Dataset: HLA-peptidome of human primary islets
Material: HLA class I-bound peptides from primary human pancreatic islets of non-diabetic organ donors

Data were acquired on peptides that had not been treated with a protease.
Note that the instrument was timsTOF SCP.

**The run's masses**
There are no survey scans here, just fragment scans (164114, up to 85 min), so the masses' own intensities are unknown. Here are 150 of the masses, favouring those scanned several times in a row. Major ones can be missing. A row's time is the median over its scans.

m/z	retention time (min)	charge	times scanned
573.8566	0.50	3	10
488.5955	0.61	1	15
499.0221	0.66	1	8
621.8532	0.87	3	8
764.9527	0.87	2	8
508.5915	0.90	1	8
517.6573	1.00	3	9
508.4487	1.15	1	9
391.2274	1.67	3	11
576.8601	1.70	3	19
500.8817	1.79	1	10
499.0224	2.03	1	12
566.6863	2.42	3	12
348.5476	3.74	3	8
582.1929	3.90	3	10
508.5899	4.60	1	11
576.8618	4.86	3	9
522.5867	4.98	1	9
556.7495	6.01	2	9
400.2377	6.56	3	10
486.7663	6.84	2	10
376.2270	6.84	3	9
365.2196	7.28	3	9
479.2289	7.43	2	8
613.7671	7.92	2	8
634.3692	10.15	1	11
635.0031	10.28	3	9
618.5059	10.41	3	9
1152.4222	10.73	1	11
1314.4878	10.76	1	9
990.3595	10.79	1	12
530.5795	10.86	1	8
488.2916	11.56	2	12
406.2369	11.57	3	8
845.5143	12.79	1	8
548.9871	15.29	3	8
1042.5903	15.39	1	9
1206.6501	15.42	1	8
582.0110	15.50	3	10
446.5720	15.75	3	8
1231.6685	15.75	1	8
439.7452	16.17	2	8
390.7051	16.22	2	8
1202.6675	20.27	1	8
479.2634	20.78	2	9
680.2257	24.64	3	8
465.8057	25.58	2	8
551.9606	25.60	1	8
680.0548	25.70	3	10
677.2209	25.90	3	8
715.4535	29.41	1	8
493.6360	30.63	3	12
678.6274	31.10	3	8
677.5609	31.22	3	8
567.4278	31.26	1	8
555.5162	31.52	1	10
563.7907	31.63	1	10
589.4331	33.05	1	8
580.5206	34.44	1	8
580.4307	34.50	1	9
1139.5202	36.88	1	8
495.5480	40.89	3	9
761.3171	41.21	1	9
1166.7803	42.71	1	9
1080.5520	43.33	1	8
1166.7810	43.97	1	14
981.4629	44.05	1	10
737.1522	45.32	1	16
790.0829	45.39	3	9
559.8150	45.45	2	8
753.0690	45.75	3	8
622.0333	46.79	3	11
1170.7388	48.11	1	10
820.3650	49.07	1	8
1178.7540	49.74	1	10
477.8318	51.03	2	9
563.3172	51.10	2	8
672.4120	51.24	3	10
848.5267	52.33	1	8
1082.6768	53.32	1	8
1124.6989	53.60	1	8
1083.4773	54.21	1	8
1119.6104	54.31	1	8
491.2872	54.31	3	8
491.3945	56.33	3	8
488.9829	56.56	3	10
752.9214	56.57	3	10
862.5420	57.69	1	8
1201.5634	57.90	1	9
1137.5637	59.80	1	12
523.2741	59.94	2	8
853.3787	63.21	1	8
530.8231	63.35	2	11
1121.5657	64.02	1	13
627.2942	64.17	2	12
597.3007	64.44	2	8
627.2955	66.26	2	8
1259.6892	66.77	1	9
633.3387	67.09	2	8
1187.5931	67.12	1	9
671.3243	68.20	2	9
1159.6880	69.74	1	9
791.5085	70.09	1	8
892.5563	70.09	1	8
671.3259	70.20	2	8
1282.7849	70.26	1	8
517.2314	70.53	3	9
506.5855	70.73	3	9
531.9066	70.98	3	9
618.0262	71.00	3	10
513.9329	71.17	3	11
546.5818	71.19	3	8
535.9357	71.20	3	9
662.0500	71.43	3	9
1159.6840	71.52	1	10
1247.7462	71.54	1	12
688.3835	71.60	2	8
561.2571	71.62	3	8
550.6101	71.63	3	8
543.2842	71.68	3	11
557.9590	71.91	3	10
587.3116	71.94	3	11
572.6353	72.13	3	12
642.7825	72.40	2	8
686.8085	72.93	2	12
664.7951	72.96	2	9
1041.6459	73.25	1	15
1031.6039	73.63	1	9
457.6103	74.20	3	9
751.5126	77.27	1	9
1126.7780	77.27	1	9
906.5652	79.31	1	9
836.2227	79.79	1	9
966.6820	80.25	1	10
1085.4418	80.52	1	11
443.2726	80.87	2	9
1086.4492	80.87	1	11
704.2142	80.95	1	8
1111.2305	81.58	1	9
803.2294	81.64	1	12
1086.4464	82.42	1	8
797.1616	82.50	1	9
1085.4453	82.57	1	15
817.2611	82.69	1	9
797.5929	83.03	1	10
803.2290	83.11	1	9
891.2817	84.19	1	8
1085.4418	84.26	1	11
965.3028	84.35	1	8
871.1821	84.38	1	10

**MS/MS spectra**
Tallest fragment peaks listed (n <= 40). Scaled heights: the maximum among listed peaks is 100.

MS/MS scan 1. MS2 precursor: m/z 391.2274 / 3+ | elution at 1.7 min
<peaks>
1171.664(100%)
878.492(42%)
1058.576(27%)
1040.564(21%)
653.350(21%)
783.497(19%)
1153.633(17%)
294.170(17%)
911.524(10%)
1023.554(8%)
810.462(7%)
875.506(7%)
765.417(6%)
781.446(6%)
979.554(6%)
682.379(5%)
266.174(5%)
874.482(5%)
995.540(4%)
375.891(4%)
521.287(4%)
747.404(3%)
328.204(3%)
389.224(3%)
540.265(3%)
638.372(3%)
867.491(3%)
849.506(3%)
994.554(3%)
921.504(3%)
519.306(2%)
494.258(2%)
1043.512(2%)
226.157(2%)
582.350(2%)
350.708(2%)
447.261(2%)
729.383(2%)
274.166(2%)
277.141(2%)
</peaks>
Possible identities:
1) RHPKYKTEL (99%)
Protein: mRNA decay activator protein ZFP36 (ZFP36, P26651) (or a close relative)
Peak assignments: 653.35: y5, 781.45: y6 +K, 878.49: y7 +P, 294.17: b2 +RH, 519.31: b4 +PK, 682.38: b5 +Y, 810.46: b6 +K, 911.52: b7 +T, 1040.56: b8 +E, 277.14: b2-NH3, 447.26: b7-H2O²⁺, 1023.55: b8-NH3, 266.17: a2, 1171.66: parent, 389.22: int PKY, 747.40: int PKYKTE

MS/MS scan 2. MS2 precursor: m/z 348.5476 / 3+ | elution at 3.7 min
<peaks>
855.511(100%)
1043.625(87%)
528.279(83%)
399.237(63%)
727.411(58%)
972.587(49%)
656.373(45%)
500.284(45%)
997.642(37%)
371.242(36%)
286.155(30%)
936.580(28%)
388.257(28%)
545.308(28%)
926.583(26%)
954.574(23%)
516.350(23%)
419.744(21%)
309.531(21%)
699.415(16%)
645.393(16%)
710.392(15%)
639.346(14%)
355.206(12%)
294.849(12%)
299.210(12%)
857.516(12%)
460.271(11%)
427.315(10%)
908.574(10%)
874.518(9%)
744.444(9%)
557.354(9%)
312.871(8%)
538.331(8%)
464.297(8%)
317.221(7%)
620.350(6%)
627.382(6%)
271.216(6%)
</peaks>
Possible identities:
1) RELEKAKVA (98%)
Protein: Laminin subunit gamma-1 (LAMC1, P11047)
Peak assignments: 317.22: y3 +KVA, 388.26: y4 +A, 516.35: y5 +K, 645.39: y6 +E, 286.16: b2 +RE, 399.24: b3 +L, 528.28: b4 +E, 656.37: b5 +K, 727.41: b6 +A, 855.51: b7 +K, 954.57: b8 +V, 299.21: y3-H2O, 627.38: y6-H2O, 639.35: b5-NH3, 710.39: b6-NH3, 355.21: b6-H2O²⁺, 419.74: b7-NH3²⁺, 371.24: a3, 500.28: a4, 699.42: a6, 926.58: a8, 1043.63: parent

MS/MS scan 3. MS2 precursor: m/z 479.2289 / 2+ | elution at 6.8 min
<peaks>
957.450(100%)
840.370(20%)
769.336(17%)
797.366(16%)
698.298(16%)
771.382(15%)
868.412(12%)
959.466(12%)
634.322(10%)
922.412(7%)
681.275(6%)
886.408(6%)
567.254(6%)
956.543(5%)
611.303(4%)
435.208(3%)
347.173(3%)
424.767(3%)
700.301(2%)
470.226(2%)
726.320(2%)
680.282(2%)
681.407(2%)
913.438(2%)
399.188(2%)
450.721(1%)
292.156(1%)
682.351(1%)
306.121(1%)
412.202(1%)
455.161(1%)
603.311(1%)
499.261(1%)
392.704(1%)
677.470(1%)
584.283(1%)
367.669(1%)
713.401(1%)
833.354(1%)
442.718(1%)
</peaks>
Possible identities:
1) GEHDKMVAA (99%)
Protein: SH3KBP1-binding protein 1 (SHKBP1, Q8TBC3)
Peak assignments: 634.32: y6, 771.38: y7 +H, 450.72: y8²⁺ +E, 567.25: b5, 698.30: b6 +M, 797.37: b7 +V, 399.19: b7²⁺, 868.41: b8 +A, 306.12: b3-H2O, 680.28: b6-H2O, 681.28: b6-NH3, 470.23: parent-H2O²⁺, 957.45: parent

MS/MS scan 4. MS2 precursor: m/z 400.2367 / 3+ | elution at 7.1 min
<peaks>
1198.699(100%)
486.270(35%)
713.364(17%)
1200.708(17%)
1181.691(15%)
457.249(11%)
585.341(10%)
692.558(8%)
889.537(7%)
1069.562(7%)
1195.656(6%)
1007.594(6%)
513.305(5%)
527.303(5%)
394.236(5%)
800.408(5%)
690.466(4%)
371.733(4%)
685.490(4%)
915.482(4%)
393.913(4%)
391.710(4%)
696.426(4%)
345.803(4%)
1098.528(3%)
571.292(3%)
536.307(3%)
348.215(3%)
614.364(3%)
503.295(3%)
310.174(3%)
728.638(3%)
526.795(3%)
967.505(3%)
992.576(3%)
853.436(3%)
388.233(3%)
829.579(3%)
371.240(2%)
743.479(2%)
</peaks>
Possible identities:
1) RTIDKKFYK (99%)
Protein: WASH complex subunit 4 (WASHC4, Q2M389)
Peak assignments: 310.17: y2 +YK, 457.25: y3 +F, 585.34: y4 +K, 371.24: b3 +RTI, 486.27: b4 +D, 614.36: b5 +K, 371.73: b6²⁺ +K, 889.54: b7 +F, 526.80: b8²⁺ +Y, 394.24: parent-H2O³⁺, 1198.70: parent

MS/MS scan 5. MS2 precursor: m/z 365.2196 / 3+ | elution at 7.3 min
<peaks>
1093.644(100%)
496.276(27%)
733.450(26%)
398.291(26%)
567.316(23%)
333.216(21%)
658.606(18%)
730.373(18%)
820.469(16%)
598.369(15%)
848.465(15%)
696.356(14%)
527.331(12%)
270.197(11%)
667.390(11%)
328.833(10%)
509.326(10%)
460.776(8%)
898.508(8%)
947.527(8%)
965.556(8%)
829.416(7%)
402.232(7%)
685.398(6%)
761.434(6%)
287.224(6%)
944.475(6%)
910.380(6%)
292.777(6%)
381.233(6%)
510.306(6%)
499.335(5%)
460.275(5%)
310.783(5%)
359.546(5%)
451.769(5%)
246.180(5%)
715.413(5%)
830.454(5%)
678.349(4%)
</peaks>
Possible identities:
1) RLKEAYSVK (99%)
Protein: Pre-mRNA-processing-splicing factor 8 (PRPF8, Q6P2Q9)
Peak assignments: 246.18: y2 +VK, 333.22: y3 +S, 496.28: y4 +Y, 567.32: y5 +A, 696.36: y6 +E, 270.20: b2 +RL, 398.29: b3 +K, 527.33: b4 +E, 598.37: b5 +A, 761.43: b6 +Y, 848.47: b7 +S, 947.53: b8 +V, 678.35: y6-H2O, 460.28: y8-H2O²⁺, 509.33: b4-H2O, 510.31: b4-NH3, 830.45: b7-H2O, 499.34: a4, 820.47: a7, 359.55: parent-NH3³⁺, 1093.64: parent

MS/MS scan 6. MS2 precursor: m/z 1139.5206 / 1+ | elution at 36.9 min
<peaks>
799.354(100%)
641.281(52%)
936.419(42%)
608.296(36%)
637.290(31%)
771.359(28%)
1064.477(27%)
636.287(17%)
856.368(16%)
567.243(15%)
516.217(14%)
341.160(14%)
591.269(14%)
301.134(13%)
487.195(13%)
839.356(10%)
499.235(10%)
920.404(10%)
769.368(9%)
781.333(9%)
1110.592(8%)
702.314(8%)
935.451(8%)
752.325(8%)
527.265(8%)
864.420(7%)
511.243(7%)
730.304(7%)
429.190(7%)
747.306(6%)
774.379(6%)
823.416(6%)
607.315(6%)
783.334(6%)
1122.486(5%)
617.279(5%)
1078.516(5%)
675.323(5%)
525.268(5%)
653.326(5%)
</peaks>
Possible identities:
1) PWSQHYHQG (99%)
Protein: Heterogeneous nuclear ribonucleoprotein U (HNRNPU, Q00839)
Peak assignments: 341.16: y3 +HQG, 641.28: y5 +HY, 856.37: y7 +SQ, 499.24: b4, 636.29: b5 +H, 799.35: b6 +Y, 936.42: b7 +H, 1064.48: b8 +Q, 487.20: y4-NH3, 752.33: y6-NH3, 839.36: y7-NH3, 781.33: b6-H2O, 608.30: a5, 771.36: a6, 1122.49: parent-NH3, 301.13: int HY, 429.19: int QHY, 516.22: int SQHY

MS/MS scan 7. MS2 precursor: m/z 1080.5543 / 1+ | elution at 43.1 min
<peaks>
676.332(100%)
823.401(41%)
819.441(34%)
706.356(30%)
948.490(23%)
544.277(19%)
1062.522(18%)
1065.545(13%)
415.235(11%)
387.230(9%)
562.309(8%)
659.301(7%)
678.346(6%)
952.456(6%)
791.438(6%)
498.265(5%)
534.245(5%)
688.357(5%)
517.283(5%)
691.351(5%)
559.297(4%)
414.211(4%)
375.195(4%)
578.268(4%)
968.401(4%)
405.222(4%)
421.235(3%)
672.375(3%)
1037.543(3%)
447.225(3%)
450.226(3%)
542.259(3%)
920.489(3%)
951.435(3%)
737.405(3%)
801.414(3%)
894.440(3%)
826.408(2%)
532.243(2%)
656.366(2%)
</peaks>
Possible identities:
1) KEFPGFLEN (99%)
Protein: Protein S100-A10 (S100A10, P60903)
Peak assignments: 375.20: y3 +LEN, 676.33: y6 +PGF, 823.40: y7 +F, 952.46: y8 +E, 405.22: b3 +KEF, 559.30: b5 +PG, 706.36: b6 +F, 819.44: b7 +L, 948.49: b8 +E, 659.30: y6-NH3, 542.26: b5-NH3, 688.36: b6-H2O, 801.41: b7-H2O, 920.49: a8, 1062.52: parent-H2O, 415.24: int PGFL, 447.23: int GFLE, 544.28: int PGFLE

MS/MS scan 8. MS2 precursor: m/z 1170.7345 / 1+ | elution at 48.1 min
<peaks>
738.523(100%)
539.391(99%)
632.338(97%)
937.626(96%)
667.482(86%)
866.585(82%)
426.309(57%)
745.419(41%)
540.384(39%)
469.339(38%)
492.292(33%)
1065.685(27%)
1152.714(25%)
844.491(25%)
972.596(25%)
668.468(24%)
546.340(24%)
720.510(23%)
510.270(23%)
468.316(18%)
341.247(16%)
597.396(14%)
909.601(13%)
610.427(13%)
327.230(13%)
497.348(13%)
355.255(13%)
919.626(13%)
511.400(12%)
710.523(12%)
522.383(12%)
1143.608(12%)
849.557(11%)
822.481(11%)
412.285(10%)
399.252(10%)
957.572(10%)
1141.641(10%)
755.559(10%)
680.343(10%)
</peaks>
Possible identities:
1) VVKVLKAQAQS (99%)
Protein: Large ribosomal subunit protein eL34 (RPL34, P49207)
Peak assignments: 632.34: y6, 745.42: y7 +L, 844.49: y8 +V, 972.60: y9 +K, 426.31: b4, 539.39: b5 +L, 667.48: b6 +K, 738.52: b7 +A, 866.59: b8 +Q, 937.63: b9 +A, 1065.69: b10 +Q, 720.51: b7-H2O, 849.56: b8-NH3, 919.63: b9-H2O, 511.40: a5, 710.52: a7, 1152.71: parent-H2O

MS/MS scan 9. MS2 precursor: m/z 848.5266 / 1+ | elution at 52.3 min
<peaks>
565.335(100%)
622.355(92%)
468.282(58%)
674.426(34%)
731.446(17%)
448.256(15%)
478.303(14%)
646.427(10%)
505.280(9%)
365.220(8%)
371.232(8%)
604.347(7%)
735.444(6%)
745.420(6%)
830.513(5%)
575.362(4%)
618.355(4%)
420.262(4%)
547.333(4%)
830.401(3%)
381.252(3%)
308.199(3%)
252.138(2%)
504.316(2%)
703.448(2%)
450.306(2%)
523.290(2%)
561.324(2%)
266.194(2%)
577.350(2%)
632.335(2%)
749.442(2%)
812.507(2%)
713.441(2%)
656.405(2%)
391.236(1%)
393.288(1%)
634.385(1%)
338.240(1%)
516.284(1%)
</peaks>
Possible identities:
1) LLGPPPVGV (99%)
Protein: Cip1-interacting zinc finger protein (CIZ1, Q9ULV3)
Peak assignments: 371.23: y4, 468.28: y5 +P, 565.34: y6 +P, 622.36: y7 +G, 735.44: y8 +L, 381.25: b4, 478.30: b5 +P, 575.36: b6 +P, 674.43: b7 +V, 731.45: b8 +G, 656.41: b7-H2O, 713.44: b8-H2O, 450.31: a5, 646.43: a7, 703.45: a8, 830.51: parent-H2O, 252.14: int GPP, 365.22: int LGPP, 391.24: int PPPV, 448.26: int PPPVG

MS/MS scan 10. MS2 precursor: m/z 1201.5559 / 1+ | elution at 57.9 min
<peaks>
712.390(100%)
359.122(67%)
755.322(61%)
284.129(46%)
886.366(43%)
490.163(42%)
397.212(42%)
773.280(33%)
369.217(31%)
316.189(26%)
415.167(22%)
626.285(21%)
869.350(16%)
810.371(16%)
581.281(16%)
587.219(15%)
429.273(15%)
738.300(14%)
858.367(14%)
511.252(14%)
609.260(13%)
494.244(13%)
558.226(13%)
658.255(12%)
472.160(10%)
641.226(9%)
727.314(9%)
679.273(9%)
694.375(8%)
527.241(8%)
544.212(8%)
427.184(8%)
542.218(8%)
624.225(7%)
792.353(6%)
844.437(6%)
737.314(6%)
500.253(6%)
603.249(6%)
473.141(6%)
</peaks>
Possible identities:
1) NDEMPADLPSL (99%)
Protein: Albumin (ALB, P02768)
Peak assignments: 316.19: y3 +PSL, 429.27: y4 +L, 712.39: y7 +PAD, 359.12: b3 +NDE, 490.16: b4 +M, 587.22: b5 +P, 658.26: b6 +A, 773.28: b7 +D, 886.37: b8 +L, 694.38: y7-H2O, 641.23: b6-NH3, 858.37: a8, 284.13: int PAD, 397.21: int PADL, 415.17: int MPAD

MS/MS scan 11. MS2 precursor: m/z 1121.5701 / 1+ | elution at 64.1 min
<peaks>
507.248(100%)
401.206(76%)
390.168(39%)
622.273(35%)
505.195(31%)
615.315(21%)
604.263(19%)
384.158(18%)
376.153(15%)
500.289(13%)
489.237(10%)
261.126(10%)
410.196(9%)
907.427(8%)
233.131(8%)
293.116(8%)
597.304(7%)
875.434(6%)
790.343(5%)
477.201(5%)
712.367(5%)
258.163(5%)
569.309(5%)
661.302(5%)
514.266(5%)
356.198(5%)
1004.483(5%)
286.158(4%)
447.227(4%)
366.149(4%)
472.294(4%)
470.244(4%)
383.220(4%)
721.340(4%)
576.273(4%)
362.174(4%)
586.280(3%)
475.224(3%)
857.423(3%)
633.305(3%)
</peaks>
Possible identities:
1) TLWVDPYEV (99%)
Protein: Protein BTG1 (BTG1, P62324) (or a close relative)
Peak assignments: 410.20: y3 +YEV, 507.25: y4 +P, 622.27: y5 +D, 721.34: y6 +V, 907.43: y7 +W, 500.29: b4, 615.32: b5 +D, 712.37: b6 +P, 875.43: b7 +Y, 1004.48: b8 +E, 489.24: y4-H2O, 604.26: y5-H2O, 597.30: b5-H2O, 857.42: b7-H2O, 472.29: a4, 233.13: int PY-CO, 258.16: int WV-CO, 261.13: int PY, 286.16: int WV, 293.12: int YE, 376.15: int DPY, 390.17: int PYE, 475.22: int VDPY, 505.20: int DPYE, 514.27: int LWVD

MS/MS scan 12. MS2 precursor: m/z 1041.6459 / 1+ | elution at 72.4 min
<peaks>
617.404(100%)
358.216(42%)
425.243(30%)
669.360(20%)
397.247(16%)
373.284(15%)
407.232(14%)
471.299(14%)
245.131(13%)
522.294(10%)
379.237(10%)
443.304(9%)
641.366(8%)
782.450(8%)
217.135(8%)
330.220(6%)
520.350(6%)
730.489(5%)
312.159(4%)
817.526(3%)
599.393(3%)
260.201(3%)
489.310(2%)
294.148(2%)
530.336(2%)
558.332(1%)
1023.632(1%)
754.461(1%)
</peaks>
Possible identities:
1) (-17.03)-QISIPFLLK (99%)
Protein: Protein Niban 2 (NIBAN2, Q96TA1)
Peak assignments: 260.20: y2 +LK, 373.28: y3 +L, 520.35: y4 +F, 617.40: y5 +P, 730.49: y6 +I, 817.53: y7 +S, 312.16: b3 +(-17.03)-QIS, 425.24: b4 +I, 522.29: b5 +P, 669.36: b6 +F, 782.45: b7 +L, 407.23: b4-H2O, 397.25: a4, 641.37: a6, 754.46: a7, 1023.63: parent-H2O, 217.14: int PF-CO, 245.13: int PF, 358.22: int IPF, 471.30: int IPFL

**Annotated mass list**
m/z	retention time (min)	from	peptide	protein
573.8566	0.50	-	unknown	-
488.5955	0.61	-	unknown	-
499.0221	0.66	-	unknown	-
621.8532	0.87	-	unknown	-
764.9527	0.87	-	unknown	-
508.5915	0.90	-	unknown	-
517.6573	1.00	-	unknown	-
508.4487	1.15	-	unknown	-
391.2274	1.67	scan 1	RHPKYKTEL	ZFP36 (or a close relative)
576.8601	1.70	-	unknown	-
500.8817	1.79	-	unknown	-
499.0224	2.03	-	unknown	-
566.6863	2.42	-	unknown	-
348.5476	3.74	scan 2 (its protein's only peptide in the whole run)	RELEKAKVA	LAMC1 (rests on one peptide)
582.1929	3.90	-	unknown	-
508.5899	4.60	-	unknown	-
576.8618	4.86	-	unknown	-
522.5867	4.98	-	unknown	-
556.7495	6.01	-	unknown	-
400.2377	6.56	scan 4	RTIDKKFYK	WASHC4
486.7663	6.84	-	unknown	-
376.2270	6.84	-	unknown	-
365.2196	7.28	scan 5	RLKEAYSVK	PRPF8
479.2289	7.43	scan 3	GEHDKMVAA	SHKBP1
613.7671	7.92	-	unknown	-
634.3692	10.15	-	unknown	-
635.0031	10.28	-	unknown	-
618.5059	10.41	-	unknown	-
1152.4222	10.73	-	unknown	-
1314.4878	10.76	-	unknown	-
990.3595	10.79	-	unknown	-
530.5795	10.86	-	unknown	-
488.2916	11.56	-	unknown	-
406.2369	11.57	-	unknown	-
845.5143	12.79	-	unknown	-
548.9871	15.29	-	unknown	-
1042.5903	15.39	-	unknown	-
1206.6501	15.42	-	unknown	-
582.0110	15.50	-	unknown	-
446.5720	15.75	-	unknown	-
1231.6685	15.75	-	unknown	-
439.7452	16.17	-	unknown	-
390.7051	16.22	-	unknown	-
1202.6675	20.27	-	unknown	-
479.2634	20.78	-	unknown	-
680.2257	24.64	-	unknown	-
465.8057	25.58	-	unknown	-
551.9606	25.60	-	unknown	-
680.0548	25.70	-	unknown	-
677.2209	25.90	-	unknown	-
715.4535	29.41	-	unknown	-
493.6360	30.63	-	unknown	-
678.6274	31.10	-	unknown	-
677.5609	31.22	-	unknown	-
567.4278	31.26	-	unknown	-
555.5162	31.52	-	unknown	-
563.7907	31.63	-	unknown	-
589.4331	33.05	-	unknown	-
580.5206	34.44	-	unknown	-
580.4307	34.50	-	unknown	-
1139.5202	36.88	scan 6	PWSQHYHQG	HNRNPU
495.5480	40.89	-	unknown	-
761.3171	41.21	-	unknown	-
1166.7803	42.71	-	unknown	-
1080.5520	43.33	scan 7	KEFPGFLEN	S100A10
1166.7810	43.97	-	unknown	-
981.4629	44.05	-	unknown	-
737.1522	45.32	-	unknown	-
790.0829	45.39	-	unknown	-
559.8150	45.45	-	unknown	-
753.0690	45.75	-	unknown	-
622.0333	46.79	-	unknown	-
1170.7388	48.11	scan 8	VVKVLKAQAQS	RPL34
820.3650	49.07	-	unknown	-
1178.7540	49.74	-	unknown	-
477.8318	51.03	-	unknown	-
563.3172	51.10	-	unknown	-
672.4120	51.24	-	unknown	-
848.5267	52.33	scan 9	LLGPPPVGV	CIZ1
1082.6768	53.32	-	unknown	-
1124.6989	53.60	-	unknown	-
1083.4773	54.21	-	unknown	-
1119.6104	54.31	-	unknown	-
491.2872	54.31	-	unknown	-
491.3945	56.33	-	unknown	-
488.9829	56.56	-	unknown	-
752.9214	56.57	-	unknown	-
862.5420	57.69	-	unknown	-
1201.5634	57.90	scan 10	NDEMPADLPSL	ALB
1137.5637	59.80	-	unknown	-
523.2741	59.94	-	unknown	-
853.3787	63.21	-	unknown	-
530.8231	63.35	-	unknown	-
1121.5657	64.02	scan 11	TLWVDPYEV	BTG1 (or a close relative)
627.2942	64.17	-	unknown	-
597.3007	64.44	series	likely a PEG-type polymer or detergent, one of a series with steps of C2H4O	-
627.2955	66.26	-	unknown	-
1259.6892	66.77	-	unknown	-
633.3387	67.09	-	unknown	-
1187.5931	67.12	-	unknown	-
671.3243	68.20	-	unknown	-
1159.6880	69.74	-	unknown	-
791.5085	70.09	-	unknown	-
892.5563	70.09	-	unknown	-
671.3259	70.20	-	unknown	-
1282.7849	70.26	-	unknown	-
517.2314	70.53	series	likely a PEG-type polymer or detergent, one of a series with steps of C2H4O	-
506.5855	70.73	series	likely a PEG-type polymer or detergent, one of a series with steps of C2H4O	-
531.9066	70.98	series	likely a PEG-type polymer or detergent, one of a series with steps of C2H4O	-
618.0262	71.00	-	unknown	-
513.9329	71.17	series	likely a PEG-type polymer or detergent, one of a series with steps of C2H4O	-
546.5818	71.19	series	likely a PEG-type polymer or detergent, one of a series with steps of C2H4O	-
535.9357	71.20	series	likely a PEG-type polymer or detergent, one of a series with steps of C2H4O	-
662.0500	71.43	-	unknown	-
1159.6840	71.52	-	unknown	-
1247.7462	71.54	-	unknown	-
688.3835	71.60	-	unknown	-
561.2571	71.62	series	likely a PEG-type polymer or detergent, one of a series with steps of C2H4O	-
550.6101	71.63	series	likely a PEG-type polymer or detergent, one of a series with steps of C2H4O	-
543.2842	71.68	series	likely a PEG-type polymer or detergent, one of a series with steps of C2H4O	-
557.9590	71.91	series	likely a PEG-type polymer or detergent, one of a series with steps of C2H4O	-
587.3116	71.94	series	likely a PEG-type polymer or detergent, one of a series with steps of C2H4O	-
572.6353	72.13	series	likely a PEG-type polymer or detergent, one of a series with steps of C2H4O	-
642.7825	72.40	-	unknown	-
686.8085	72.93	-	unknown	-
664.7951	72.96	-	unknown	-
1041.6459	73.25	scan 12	(-17.03)-QISIPFLLK	NIBAN2
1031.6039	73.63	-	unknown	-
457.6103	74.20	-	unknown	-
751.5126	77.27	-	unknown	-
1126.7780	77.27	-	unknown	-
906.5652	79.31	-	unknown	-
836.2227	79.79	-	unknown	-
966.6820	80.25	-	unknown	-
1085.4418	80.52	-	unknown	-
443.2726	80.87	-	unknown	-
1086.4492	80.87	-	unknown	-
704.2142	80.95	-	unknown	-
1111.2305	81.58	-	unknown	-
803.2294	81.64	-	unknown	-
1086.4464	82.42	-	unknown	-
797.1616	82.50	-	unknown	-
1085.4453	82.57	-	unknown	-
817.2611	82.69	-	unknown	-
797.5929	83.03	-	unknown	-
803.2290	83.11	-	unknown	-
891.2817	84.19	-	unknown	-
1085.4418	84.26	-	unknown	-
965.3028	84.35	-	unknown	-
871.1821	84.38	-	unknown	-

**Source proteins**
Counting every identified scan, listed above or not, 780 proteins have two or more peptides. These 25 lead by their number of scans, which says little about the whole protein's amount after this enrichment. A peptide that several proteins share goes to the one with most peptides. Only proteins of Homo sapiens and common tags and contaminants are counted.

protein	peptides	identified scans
Keratin, type II cytoskeletal 8 (KRT8, P05787)	24	65
Albumin (ALB, P02768)	28	53
Ubiquitin-like FUBI-ribosomal protein eS30 fusion protein (FAU, P62861)	7	43
Heat shock protein HSP 90-beta (HSP90AB1, P08238) (or a close relative)	16	38
Keratin, type I cytoskeletal 18 (KRT18, P05783)	15	30
Large ribosomal subunit protein eL34 (RPL34, P49207)	7	30
Cystic fibrosis transmembrane conductance regulator (CFTR, P13569)	17	27
Sodium/potassium-transporting ATPase subunit alpha-1 (ATP1A1, P05023)	11	27
Insulin (INS, P01308)	10	25
Keratin, type II cytoskeletal 7 (KRT7, P08729)	11	24
Pro-glucagon (GCG, P01275)	16	23
Somatostatin (SST, P61278)	13	23
Small ribosomal subunit protein uS14 (RPS29, P62273)	5	23
Desmoplakin (DSP, P15924)	14	22
Ribosome-binding protein 1 (RRBP1, Q9P2E9)	11	22
Cytoplasmic dynein 1 heavy chain 1 (DYNC1H1, Q14204)	14	20
Pre-mRNA-processing-splicing factor 8 (PRPF8, Q6P2Q9)	7	20
Heterogeneous nuclear ribonucleoprotein U (HNRNPU, Q00839)	4	20
Cytochrome P450 1A1 (CYP1A1, P04798)	6	19
26S proteasome regulatory subunit 4 (PSMC1, P62191)	8	18
Plectin (PLEC, Q15149)	9	17
Prelamin-A/C (LMNA, P02545)	4	16
Thymosin beta-10 (TMSB10, P63313)	3	16
SAM and SH3 domain-containing protein 1 (SASH1, O94885)	2	16
Heat shock cognate 71 kDa protein (HSPA8, P11142)	11	15